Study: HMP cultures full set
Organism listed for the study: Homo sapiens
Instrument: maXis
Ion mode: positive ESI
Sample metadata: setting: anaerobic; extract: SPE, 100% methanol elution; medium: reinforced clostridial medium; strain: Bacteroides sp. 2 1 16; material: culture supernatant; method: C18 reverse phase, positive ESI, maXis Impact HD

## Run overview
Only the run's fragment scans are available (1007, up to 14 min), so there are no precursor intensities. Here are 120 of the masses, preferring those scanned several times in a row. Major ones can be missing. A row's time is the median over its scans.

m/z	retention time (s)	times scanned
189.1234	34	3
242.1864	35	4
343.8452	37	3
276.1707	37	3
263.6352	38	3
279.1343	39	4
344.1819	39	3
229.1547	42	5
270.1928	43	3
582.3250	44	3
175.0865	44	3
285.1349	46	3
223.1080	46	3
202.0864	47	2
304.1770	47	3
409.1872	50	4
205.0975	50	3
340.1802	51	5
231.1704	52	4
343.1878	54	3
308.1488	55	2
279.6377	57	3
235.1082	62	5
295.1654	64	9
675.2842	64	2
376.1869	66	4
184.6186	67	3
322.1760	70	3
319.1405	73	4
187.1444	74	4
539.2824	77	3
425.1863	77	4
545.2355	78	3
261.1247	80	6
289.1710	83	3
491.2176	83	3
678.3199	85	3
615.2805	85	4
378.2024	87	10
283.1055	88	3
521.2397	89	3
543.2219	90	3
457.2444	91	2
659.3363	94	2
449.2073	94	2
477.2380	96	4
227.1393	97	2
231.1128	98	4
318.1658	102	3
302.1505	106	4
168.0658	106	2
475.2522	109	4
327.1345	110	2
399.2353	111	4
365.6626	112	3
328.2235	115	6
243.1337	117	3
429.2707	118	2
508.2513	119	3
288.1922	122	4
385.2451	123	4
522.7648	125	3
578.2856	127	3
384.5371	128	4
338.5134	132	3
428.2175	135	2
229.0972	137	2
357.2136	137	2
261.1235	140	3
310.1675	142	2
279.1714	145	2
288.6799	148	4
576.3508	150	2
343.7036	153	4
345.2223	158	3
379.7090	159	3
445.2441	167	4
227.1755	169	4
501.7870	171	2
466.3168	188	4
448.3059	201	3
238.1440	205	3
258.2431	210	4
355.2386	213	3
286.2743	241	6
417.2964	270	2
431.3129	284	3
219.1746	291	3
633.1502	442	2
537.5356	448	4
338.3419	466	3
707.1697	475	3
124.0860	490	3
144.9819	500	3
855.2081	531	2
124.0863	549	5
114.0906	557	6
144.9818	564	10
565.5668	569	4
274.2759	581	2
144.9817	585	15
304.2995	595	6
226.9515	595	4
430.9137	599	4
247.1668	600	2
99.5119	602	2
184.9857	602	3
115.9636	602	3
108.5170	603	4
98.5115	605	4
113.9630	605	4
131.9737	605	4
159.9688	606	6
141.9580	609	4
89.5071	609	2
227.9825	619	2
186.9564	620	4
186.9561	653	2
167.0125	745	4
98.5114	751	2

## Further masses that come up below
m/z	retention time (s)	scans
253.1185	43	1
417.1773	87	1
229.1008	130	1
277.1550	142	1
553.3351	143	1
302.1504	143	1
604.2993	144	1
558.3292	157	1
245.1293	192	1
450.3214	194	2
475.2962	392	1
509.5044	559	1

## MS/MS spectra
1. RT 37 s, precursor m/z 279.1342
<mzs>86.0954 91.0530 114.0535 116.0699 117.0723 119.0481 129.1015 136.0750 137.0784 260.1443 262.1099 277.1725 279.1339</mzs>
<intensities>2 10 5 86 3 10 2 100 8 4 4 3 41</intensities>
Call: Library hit: tyrosyl-proline; C14H18N2O4; [M+H]+; NC(Cc1ccc(O)cc1)C(=O)N1CCCC1C(=O)O.
Peak formulas, by exact mass:
- 86.0954 C5H12N+
- 91.0530 C7H7+ benzyl/tropylium
- 114.0535 C5H8NO2+ (*N1CCCC1C(=O)O)
- 116.0699 C5H10NO2+ (*N1CCCC1C(=O)O)
- 119.0481 C8H7O+
- 136.0750 C8H10NO+ tyrosine immonium
- 279.1339 precursor

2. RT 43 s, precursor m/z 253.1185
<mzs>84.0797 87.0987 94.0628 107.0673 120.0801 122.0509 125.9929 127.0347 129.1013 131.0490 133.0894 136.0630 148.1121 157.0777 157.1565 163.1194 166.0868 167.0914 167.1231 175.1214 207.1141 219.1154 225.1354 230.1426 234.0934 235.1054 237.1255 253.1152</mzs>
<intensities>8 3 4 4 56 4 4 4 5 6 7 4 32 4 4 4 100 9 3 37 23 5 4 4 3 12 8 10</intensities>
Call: [M+H]+ of C12H16N2O4; probably Ser-phe, NC(CO)C(=O)NC(Cc1ccccc1)C(=O)O or a near isomer. Estimated probability 0.74.
Peak formulas, by exact mass:
- 84.0797 C5H10N+
- 120.0801 C8H10N+
- 129.1013 C6H13N2O+
- 131.0490 C9H7O+
- 148.1121 C10H14N+
- 166.0868 C9H12NO2+ (loss of C3H5NO2)
- 175.1214 C11H15N2+ (loss of CH2O4)
- 235.1054 C12H15N2O3+ (loss of H2O)
- 253.1152 precursor

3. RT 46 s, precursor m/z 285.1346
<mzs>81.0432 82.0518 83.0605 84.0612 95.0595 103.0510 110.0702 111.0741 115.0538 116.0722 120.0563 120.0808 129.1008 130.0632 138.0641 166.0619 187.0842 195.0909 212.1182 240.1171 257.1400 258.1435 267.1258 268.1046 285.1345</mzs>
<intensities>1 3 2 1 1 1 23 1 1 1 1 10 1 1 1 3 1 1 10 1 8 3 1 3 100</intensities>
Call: [M+H]+ of C15H16N4O2; probably CYCLO(-HIS-PHE), O=C1NC(Cc2cnc[nH]2)C(=O)NC1Cc1ccccc1 or a near isomer. Estimated probability 0.71. Class: Carboxylic acids and derivatives.
Peak formulas, by exact mass:
- 83.0605 C4H7N2+
- 95.0595 C5H7N2+
- 110.0702 C5H8N3+
- 120.0808 C8H10N+
- 166.0619 C7H8N3O2+
- 212.1182 C13H14N3+ (loss of C2H3NO2)
- 257.1400 C14H17N4O+ (loss of CO)
- 285.1345 precursor

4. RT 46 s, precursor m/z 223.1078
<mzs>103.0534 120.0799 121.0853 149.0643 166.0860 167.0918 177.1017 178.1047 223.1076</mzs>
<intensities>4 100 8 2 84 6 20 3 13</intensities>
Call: Glycyl-L-phenylalanine, C11H14N2O3, [M+H]+, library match (level 2). SMILES NCC(=O)NC(Cc1ccccc1)C(=O)O.
Peak formulas, by exact mass:
- 103.0534 C8H7+
- 120.0799 C8H10N+ phenylalanine immonium
- 166.0860 C9H12NO2+ (*NC(Cc1ccccc1)C(=O)O)
- 177.1017 C10H13N2O+ (loss of CH2O2)
- 223.1076 precursor

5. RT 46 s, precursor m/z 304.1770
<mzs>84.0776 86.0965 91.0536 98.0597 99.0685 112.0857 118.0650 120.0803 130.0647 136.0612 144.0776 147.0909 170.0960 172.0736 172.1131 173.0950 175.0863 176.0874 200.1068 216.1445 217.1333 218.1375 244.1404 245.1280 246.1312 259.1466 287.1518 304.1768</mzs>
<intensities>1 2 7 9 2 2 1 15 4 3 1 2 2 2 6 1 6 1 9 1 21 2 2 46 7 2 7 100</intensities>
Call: [M+H]+ of C15H21N5O2; probably N=C(N)NCCCC1NC(=O)C(Cc2ccccc2)NC1=O or a near isomer. Estimated probability 0.78.
Peak formulas, by exact mass:
- 91.0536 C7H7+
- 98.0597 C5H8NO+
- 112.0857 C5H10N3+
- 120.0803 C8H10N+
- 130.0647 C9H8N+
- 136.0612 C5H6N5+
- 175.0863 C10H11N2O+
- 200.1068 C13H14NO+
- 217.1333 C13H17N2O+ (loss of C2H5N3O)
- 245.1280 C14H17N2O2+ (loss of CH5N3)
- 304.1768 precursor

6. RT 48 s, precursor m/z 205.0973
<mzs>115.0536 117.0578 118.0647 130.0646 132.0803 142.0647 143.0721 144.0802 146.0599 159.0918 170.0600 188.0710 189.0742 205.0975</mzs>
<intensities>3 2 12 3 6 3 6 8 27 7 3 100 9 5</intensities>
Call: Neutral formula C11H12N2O2 ([M+H]+); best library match Tryptophan, SMILES [nH]1cc(CC(N)C(=O)O)c2ccccc12. Ambiguous: O=C(O)CNCc1c[nH]c2ccccc12 fits too.
Peak formulas, by exact mass:
- 115.0536 C9H7+ (loss of C2H6N2O2)
- 118.0647 C8H8N+ (loss of C3H5NO2)
- 130.0646 C9H8N+ (loss of C2H5NO2)
- 132.0803 C9H10N+ (loss of C2H3NO2)
- 142.0647 C10H8N+ (loss of CH5NO2)
- 144.0802 C10H10N+ (loss of CH3NO2)
- 146.0599 C9H8NO+ (loss of C2H5NO)
- 159.0918 C10H11N2+ (loss of CH2O2)
- 170.0600 C11H8NO+ (loss of H2O + NH3)
- 188.0710 C11H10NO2+ (loss of NH3)
- 205.0975 precursor

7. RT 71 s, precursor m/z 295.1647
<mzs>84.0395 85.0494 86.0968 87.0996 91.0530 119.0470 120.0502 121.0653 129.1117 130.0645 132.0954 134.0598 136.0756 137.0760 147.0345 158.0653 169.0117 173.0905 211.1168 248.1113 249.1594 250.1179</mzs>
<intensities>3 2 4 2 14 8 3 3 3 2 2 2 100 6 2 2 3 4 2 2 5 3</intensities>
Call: H-Tyr-Leu-OH, CC(C)CC(NC(=O)C(N)Cc1ccc(O)cc1)C(=O)O or a close isomer (C15H22N2O4, [M+H]+). Estimated probability 0.91. Class: Carboxylic acids and derivatives.
Peak formulas, by exact mass:
- 91.0530 C7H7+
- 136.0756 C8H10NO+
- 173.0905 C7H13N2O3+
- 249.1594 C14H21N2O2+ (loss of CH2O2)
Ranked candidates for C15H22N2O4 [M+H]+:
- H-Tyr-Leu-OH, CC(C)CC(NC(=O)C(N)Cc1ccc(O)cc1)C(=O)O, p=0.39
- H-Tyr-Ile-OH, CCC(C)C(NC(=O)C(N)Cc1ccc(O)cc1)C(=O)O, p=0.09
- not listed, p=0.52

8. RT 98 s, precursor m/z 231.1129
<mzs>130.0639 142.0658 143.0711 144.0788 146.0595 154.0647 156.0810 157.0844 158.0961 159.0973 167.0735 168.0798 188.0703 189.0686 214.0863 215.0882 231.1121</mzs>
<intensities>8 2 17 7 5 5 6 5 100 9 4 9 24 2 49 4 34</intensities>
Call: [M+H]+, C13H14N2O2, CC1NC(C(=O)O)Cc2c1[nH]c1ccccc21, Tetrahydroharman-3-carboxylic acid [level 2] Regioisomers cannot be ruled out by MS2.
Peak formulas, by exact mass:
- 130.0639 C9H8N+ indolylmethyl (quinolinium)
- 146.0595 C9H8NO+ (loss of C4H7NO)
- 154.0647 C11H8N+ (loss of C2H7NO2)
- 158.0961 C11H12N+ (loss of C2H3NO2)
- 168.0798 C12H10N+ (loss of CH5NO2)
- 188.0703 C11H10NO2+ (loss of C2H5N)
- 214.0863 C13H12NO2+ (loss of NH3)
- 231.1121 precursor

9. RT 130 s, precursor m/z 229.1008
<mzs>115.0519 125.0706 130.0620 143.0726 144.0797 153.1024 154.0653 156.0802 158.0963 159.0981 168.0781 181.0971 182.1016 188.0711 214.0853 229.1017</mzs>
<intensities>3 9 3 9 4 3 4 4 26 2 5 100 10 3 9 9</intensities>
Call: Tentatively cyclo(methionylpropyl), CSCCC1NC(=O)C2CCCN2C1=O or a related isomer (C10H16N2O2S, [M+H]+). A better scan would help confirm this. Estimated probability 0.55.
Peak formulas, by exact mass:
- 125.0706 C6H9N2O+
- 181.0971 C9H13N2O2+ (loss of CH4S)
- 229.1017 precursor

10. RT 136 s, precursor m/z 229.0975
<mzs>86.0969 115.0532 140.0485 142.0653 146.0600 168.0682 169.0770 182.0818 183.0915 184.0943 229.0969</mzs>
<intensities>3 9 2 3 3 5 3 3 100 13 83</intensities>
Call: [M+H]+ of C13H12N2O2, probably CC1=NC(C(=O)O)Cc2c1[nH]c1ccccc21. Estimated probability 0.72.
Peak formulas, by exact mass:
- 115.0532 C9H7+
- 183.0915 C12H11N2+ (loss of CH2O2)
- 229.0969 precursor
Ranked candidates for C13H12N2O2 [M+H]+:
- CC1=NC(C(=O)O)Cc2c1[nH]c1ccccc21, p=0.72
- not listed, p=0.28

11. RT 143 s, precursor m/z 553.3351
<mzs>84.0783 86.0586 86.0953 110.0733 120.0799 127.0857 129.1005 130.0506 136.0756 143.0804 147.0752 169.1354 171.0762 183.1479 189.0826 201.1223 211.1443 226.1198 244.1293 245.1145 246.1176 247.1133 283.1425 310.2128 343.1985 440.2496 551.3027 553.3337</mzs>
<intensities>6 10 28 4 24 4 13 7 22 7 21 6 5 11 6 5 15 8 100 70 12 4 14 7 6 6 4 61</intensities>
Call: Tentatively CC(C)CC(N)C(=O)N1CCCC1C(=O)NC(C(=O)N1CCCC1C(=O)NC(CCC(N)=O)C(=O)O)C(C)C or a related isomer (C26H44N6O7, [M+H]+). Estimated probability 0.55.
Peak formulas, by exact mass:
- 86.0953 C5H12N+
- 120.0799 C8H10N+
- 127.0857 C6H11N2O+
- 130.0506 C5H8NO3+
- 136.0756 C8H10NO+
- 143.0804 C6H11N2O2+
- 147.0752 C5H11N2O3+
- 171.0762 C7H11N2O3+
- 183.1479 C10H19N2O+
- 201.1223 C9H17N2O3+
- 211.1443 C11H19N2O2+
- 244.1293 C10H18N3O4+
- 245.1145 C11H13N6O+
- 247.1133 C7H15N6O4+
- 283.1425 C17H19N2O2+
- 310.2128 C16H28N3O3+
- 440.2496 C20H34N5O6+
- 553.3337 precursor

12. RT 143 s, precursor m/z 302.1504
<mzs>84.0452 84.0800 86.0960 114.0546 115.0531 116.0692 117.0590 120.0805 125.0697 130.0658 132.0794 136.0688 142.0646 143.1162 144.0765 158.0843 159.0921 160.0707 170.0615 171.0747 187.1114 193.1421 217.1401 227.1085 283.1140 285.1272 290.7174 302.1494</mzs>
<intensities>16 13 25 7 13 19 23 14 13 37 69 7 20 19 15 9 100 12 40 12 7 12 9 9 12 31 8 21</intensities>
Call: [M+H]+ of C16H19N3O3; probably trp-pro, NC(Cc1c[nH]c2ccccc12)C(=O)N1CCCC1C(=O)O or a near isomer. Estimated probability 0.74.
Peak formulas, by exact mass:
- 84.0452 C4H6NO+
- 84.0800 C5H10N+
- 86.0960 C5H12N+
- 114.0546 C5H8NO2+
- 115.0531 C9H7+
- 116.0692 C5H10NO2+
- 120.0805 C8H10N+
- 125.0697 C6H9N2O+
- 130.0658 C9H8N+
- 132.0794 C9H10N+
- 142.0646 C10H8N+
- 144.0765 C5H10N3O2+
- 159.0921 C10H11N2+
- 160.0707 C5H10N3O3+
- 171.0747 C7H11N2O3+
- 187.1114 C13H15O+
- 302.1494 precursor

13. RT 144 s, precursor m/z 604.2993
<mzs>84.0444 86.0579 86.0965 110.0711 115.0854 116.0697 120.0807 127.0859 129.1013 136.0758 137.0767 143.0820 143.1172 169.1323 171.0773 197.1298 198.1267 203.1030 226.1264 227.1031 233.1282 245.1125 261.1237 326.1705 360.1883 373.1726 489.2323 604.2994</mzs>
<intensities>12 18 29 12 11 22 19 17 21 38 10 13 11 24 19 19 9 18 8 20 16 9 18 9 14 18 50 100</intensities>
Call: Tentatively beta-casochemotide-1, CC(C)C(NC(=O)C1CCCN1C(=O)C(N)Cc1ccc(O)cc1)C(=O)NC(CCC(=O)O)C(=O)N1CCCC1C(=O)O or a related isomer (C29H41N5O9, [M+H]+). Estimated probability 0.52.
Peak formulas, by exact mass:
- 84.0444 C4H6NO+
- 86.0965 C5H12N+
- 110.0711 C5H8N3+
- 115.0854 C5H11N2O+
- 116.0697 C5H10NO2+
- 120.0807 C8H10N+
- 127.0859 C6H11N2O+
- 129.1013 C6H13N2O+
- 136.0758 C8H10NO+
- 143.0820 C6H11N2O2+
- 143.1172 C7H15N2O+
- 169.1323 C9H17N2O+
- 171.0773 C7H11N2O3+
- 198.1267 C14H16N+
- 203.1030 C8H15N2O4+
- 227.1031 C10H15N2O4+
- 233.1282 C13H17N2O2+
- 245.1125 C10H17N2O5+
- 261.1237 C14H17N2O3+
- 326.1705 C15H24N3O5+
- 489.2323 C24H33N4O7+
- 604.2994 precursor

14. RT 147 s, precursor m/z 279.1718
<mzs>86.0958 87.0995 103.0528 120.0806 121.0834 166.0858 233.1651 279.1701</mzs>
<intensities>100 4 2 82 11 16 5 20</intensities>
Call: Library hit: H-Leu-Phe-OH; C15H22N2O3; [M+H]+; CC(C)CC(N)C(=O)NC(Cc1ccccc1)C(=O)O. A positional isomer or stereoisomer could give the same spectrum.
Peak formulas, by exact mass:
- 86.0958 C5H12N+
- 103.0528 C8H7+
- 120.0806 C8H10N+
- 166.0858 C9H12NO2+
- 279.1701 precursor

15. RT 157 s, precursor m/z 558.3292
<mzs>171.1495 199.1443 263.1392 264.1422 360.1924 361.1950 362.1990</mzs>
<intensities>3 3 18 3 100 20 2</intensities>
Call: [M+H]+ of C29H43N5O6; probably CC(C)C(N)C(=O)NC(C(=O)N1CCCC1C(=O)N1CCCC1C(=O)NC(Cc1ccccc1)C(=O)O)C(C)C or a near isomer. Estimated probability 0.78.
Peak formulas, by exact mass:
- 263.1392 C14H19N2O3+
- 360.1924 C19H26N3O4+

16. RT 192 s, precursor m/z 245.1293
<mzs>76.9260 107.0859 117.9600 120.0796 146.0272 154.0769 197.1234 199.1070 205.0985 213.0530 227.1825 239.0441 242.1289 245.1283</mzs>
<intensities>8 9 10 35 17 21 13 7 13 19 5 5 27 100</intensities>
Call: Tentatively cyclo(L-Phe-D-Pro), O=C1NC(Cc2ccccc2)C(=O)N2CCCC12 or a related isomer (C14H16N2O2, [M+H]+).

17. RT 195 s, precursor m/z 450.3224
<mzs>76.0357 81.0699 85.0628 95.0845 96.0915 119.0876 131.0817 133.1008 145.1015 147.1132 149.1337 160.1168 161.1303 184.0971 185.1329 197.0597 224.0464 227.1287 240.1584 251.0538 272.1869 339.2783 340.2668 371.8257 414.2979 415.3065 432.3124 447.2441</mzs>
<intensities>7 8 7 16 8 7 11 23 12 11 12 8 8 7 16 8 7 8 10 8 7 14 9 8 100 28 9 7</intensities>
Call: Glycoursodeoxycholic acid, CC(CCC(=O)NCC(=O)O)C1CCC2C3C(O)CC4CC(O)CCC4(C)C3CCC12C or a close isomer (C26H43NO5, [M+H]+). Estimated probability 0.93.
Peak formulas, by exact mass:
- 81.0699 C6H9+
- 95.0845 C7H11+
- 133.1008 C10H13+
- 145.1015 C11H13+
- 184.0971 C9H14NO3+
- 185.1329 C14H17+
- 197.0597 C13H9O2+
- 227.1287 C12H19O4+
- 240.1584 C13H22NO3+
- 272.1869 C14H26NO4+
- 414.2979 C26H40NO3+ (loss of 2 H2O)
- 415.3065 C26H41NO3+•
- 432.3124 C26H42NO4+ (loss of H2O)
Ranked candidates for C26H43NO5 [M+H]+:
- Glycoursodeoxycholic acid, CC(CCC(=O)NCC(=O)O)C1CCC2C3C(O)CC4CC(O)CCC4(C)C3CCC12C, p=0.44
- glycodeoxycholic acid, CC(CCC(=O)NCC(=O)O)C1CCC2C3CCC4CC(O)CCC4(C)C3CC(O)C12C, p=0.06
- Glycohyodeoxycholic acid, CC(CCC(=O)NCC(=O)O)C1CCC2C3CC(O)C4CC(O)CCC4(C)C3CCC12C, p=0.04
- not listed, p=0.46

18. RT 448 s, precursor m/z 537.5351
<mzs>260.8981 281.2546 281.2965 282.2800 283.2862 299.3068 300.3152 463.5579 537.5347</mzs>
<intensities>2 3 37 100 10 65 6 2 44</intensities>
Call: Tentatively N-[2-(hexadecanoylamino)ethyl]hexadecanamide, CCCCCCCCCCCCCCCC(=O)NCCNC(=O)CCCCCCCCCCCCCCC or a related isomer (C34H68N2O2, [M+H]+). Estimated probability 0.65. Class: Fatty Acyls.
Peak formulas, by exact mass:
- 281.2965 C18H37N2+
- 282.2800 C18H36NO+
- 299.3068 C18H39N2O+
- 537.5347 precursor

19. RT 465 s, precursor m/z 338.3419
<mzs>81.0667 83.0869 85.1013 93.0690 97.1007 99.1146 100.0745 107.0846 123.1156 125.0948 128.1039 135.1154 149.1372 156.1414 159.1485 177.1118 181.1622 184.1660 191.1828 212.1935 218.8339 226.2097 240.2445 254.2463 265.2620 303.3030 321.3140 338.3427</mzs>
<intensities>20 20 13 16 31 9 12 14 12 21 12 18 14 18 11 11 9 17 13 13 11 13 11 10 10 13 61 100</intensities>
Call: Probably FA 22:1 amide, C22H43NO, as [M+H]+.

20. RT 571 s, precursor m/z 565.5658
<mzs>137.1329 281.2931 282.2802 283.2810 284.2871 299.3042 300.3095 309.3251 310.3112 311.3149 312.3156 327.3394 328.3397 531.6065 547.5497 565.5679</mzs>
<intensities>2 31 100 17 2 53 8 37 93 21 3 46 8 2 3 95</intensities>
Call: [M+H]+ of C36H72N2O2; probably N-[2-(hexadecanoylamino)ethyl]octadecanamide, CCCCCCCCCCCCCCCCCC(=O)NCCNC(=O)CCCCCCCCCCCCCCC or a near isomer. Estimated probability 0.73.
Peak formulas, by exact mass:
- 281.2931 C18H37N2+
- 282.2802 C18H36NO+
- 299.3042 C18H39N2O+
- 309.3251 C20H41N2+
- 310.3112 C20H40NO+
- 565.5679 precursor

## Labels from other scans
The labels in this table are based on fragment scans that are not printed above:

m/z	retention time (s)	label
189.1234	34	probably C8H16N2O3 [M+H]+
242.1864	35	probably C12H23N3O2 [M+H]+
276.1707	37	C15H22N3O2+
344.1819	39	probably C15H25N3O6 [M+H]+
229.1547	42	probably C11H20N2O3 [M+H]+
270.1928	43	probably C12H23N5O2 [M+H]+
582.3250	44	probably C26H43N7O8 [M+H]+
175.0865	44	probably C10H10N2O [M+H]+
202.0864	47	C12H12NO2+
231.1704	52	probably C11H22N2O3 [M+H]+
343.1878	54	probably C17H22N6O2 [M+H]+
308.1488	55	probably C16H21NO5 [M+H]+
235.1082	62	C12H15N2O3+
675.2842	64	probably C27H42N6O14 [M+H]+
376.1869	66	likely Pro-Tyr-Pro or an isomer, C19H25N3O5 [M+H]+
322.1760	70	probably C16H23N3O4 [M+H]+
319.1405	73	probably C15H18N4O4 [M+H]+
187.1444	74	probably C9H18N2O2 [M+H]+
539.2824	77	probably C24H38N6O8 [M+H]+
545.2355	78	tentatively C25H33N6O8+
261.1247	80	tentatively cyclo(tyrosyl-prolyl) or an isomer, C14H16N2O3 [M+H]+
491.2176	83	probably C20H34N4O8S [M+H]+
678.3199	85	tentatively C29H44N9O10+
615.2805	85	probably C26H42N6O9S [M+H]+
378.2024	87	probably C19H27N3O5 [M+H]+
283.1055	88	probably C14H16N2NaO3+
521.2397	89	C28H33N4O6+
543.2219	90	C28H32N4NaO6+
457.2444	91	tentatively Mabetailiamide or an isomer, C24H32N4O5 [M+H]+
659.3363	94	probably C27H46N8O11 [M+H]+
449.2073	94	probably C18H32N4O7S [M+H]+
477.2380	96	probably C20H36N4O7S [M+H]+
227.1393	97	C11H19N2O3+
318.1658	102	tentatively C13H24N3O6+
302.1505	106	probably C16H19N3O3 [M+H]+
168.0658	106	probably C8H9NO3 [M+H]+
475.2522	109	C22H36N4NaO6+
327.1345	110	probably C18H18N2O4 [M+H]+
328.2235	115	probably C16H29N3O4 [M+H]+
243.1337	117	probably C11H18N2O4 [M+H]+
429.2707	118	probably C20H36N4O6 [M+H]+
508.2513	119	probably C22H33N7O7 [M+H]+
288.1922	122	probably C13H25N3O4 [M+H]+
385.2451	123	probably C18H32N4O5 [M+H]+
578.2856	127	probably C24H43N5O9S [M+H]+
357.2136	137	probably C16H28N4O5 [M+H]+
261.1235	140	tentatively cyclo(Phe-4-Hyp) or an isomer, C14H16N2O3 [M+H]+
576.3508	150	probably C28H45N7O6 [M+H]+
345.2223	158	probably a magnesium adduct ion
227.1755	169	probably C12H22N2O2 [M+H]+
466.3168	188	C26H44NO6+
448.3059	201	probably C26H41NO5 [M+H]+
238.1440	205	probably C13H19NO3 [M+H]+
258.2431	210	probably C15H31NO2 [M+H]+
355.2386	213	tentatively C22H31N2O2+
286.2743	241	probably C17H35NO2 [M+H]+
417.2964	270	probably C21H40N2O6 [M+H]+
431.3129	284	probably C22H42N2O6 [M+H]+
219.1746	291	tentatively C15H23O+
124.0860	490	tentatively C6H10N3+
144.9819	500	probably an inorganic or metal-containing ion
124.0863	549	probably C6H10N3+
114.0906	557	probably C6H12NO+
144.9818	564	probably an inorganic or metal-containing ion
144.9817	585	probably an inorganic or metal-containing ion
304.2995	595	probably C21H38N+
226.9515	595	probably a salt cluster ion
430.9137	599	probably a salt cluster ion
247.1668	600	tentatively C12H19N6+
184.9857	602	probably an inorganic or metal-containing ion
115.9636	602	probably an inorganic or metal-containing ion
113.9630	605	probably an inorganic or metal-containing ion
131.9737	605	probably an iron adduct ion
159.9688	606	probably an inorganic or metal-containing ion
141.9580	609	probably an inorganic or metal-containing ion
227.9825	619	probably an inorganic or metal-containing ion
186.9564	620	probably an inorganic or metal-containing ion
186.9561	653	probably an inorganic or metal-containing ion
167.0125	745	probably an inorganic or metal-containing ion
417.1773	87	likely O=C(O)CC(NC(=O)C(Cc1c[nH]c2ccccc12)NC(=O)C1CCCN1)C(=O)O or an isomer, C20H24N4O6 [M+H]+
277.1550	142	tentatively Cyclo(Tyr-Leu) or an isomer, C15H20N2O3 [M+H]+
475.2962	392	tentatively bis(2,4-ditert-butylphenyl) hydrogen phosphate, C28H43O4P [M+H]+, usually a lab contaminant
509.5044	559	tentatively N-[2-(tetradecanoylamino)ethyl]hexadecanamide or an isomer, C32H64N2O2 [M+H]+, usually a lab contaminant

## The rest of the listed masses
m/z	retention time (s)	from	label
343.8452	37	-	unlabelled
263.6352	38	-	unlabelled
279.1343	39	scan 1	putatively tyrosyl-proline, C14H18N2O4 [M+H]+
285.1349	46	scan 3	likely CYCLO(-HIS-PHE) or an isomer, C15H16N4O2 [M+H]+
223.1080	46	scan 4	putatively Glycyl-L-phenylalanine, C11H14N2O3 [M+H]+
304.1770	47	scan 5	likely N=C(N)NCCCC1NC(=O)C(Cc2ccccc2)NC1=O or an isomer, C15H21N5O2 [M+H]+
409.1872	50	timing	probably [2M+H]+ of the molecule that gives 205.0975 (putatively Tryptophan or an isomer)
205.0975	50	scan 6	putatively Tryptophan or an isomer, C11H12N2O2 [M+H]+
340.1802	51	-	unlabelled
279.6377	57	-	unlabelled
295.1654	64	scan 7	H-Tyr-Leu-OH or an isomer, C15H22N2O4 [M+H]+
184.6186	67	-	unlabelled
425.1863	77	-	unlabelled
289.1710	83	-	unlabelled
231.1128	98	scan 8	putatively Tetrahydroharman-3-carboxylic acid, C13H14N2O2 [M+H]+
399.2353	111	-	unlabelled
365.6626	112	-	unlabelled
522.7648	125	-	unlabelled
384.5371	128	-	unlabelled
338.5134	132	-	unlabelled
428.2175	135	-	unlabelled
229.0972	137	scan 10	likely CC1=NC(C(=O)O)Cc2c1[nH]c1ccccc21, C13H12N2O2 [M+H]+
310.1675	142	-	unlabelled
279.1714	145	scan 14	putatively H-Leu-Phe-OH or an isomer, C15H22N2O3 [M+H]+
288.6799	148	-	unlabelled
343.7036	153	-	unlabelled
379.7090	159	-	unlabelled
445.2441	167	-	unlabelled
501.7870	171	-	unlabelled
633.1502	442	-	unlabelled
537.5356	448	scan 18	tentatively N-[2-(hexadecanoylamino)ethyl]hexadecanamide or an isomer, C34H68N2O2 [M+H]+, usually a lab contaminant
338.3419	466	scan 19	likely FA 22:1 amide, C22H43NO [M+H]+, usually a lab contaminant
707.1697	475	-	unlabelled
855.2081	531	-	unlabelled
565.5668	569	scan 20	likely N-[2-(hexadecanoylamino)ethyl]octadecanamide or an isomer, C36H72N2O2 [M+H]+, usually a lab contaminant
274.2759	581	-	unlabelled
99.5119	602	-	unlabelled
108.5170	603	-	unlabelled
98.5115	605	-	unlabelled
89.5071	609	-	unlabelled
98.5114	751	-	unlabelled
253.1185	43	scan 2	likely Ser-phe or an isomer, C12H16N2O4 [M+H]+
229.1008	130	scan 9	tentatively cyclo(methionylpropyl) or an isomer, C10H16N2O2S [M+H]+
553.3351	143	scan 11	tentatively CC(C)CC(N)C(=O)N1CCCC1C(=O)NC(C(=O)N1CCCC1C(=O)NC(CCC(N)=O)C(=O)O)C(C)C or an isomer, C26H44N6O7 [M+H]+
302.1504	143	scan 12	likely trp-pro or an isomer, C16H19N3O3 [M+H]+
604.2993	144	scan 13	tentatively beta-casochemotide-1 or an isomer, C29H41N5O9 [M+H]+
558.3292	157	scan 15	likely CC(C)C(N)C(=O)NC(C(=O)N1CCCC1C(=O)N1CCCC1C(=O)NC(Cc1ccccc1)C(=O)O)C(C)C or an isomer, C29H43N5O6 [M+H]+
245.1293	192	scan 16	tentatively cyclo(L-Phe-D-Pro) or an isomer, C14H16N2O2 [M+H]+
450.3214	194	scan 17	Glycoursodeoxycholic acid or an isomer, C26H43NO5 [M+H]+

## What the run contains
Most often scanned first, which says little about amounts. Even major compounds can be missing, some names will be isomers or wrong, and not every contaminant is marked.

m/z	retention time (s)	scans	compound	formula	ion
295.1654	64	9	H-Tyr-Leu-OH or an isomer	C15H22N2O4	[M+H]+
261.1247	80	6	tentatively cyclo(tyrosyl-prolyl) or an isomer	C14H16N2O3	[M+H]+
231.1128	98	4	putatively Tetrahydroharman-3-carboxylic acid	C13H14N2O2	[M+H]+
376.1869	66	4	likely Pro-Tyr-Pro or an isomer	C19H25N3O5	[M+H]+
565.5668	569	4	likely N-[2-(hexadecanoylamino)ethyl]octadecanamide or an isomer, usually a lab contaminant	C36H72N2O2	[M+H]+
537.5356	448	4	tentatively N-[2-(hexadecanoylamino)ethyl]hexadecanamide or an isomer, usually a lab contaminant	C34H68N2O2	[M+H]+
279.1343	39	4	putatively tyrosyl-proline	C14H18N2O4	[M+H]+
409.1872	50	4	putatively Tryptophan or an isomer	C11H12N2O2	probably [2M+H]+
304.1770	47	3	likely N=C(N)NCCCC1NC(=O)C(Cc2ccccc2)NC1=O or an isomer	C15H21N5O2	[M+H]+
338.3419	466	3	likely FA 22:1 amide, usually a lab contaminant	C22H43NO	[M+H]+
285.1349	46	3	likely CYCLO(-HIS-PHE) or an isomer	C15H16N4O2	[M+H]+
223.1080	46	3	putatively Glycyl-L-phenylalanine	C11H14N2O3	[M+H]+
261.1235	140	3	tentatively cyclo(Phe-4-Hyp) or an isomer	C14H16N2O3	[M+H]+
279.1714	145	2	putatively H-Leu-Phe-OH or an isomer	C15H22N2O3	[M+H]+
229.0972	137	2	likely CC1=NC(C(=O)O)Cc2c1[nH]c1ccccc21	C13H12N2O2	[M+H]+
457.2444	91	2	tentatively Mabetailiamide or an isomer	C24H32N4O5	[M+H]+
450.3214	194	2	Glycoursodeoxycholic acid or an isomer	C26H43NO5	[M+H]+
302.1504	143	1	likely trp-pro or an isomer	C16H19N3O3	[M+H]+
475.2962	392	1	tentatively bis(2,4-ditert-butylphenyl) hydrogen phosphate, usually a lab contaminant	C28H43O4P	[M+H]+
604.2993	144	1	tentatively beta-casochemotide-1 or an isomer	C29H41N5O9	[M+H]+
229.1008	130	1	tentatively cyclo(methionylpropyl) or an isomer	C10H16N2O2S	[M+H]+
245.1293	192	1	tentatively cyclo(L-Phe-D-Pro) or an isomer	C14H16N2O2	[M+H]+
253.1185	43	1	likely Ser-phe or an isomer	C12H16N2O4	[M+H]+
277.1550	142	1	tentatively Cyclo(Tyr-Leu) or an isomer	C15H20N2O3	[M+H]+
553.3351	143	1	tentatively CC(C)CC(N)C(=O)N1CCCC1C(=O)NC(C(=O)N1CCCC1C(=O)NC(CCC(N)=O)C(=O)O)C(C)C or an isomer	C26H44N6O7	[M+H]+
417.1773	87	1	likely O=C(O)CC(NC(=O)C(Cc1c[nH]c2ccccc12)NC(=O)C1CCCN1)C(=O)O or an isomer	C20H24N4O6	[M+H]+
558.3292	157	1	likely CC(C)C(N)C(=O)NC(C(=O)N1CCCC1C(=O)N1CCCC1C(=O)NC(Cc1ccccc1)C(=O)O)C(C)C or an isomer	C29H43N5O6	[M+H]+
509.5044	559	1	tentatively N-[2-(tetradecanoylamino)ethyl]hexadecanamide or an isomer, usually a lab contaminant	C32H64N2O2	[M+H]+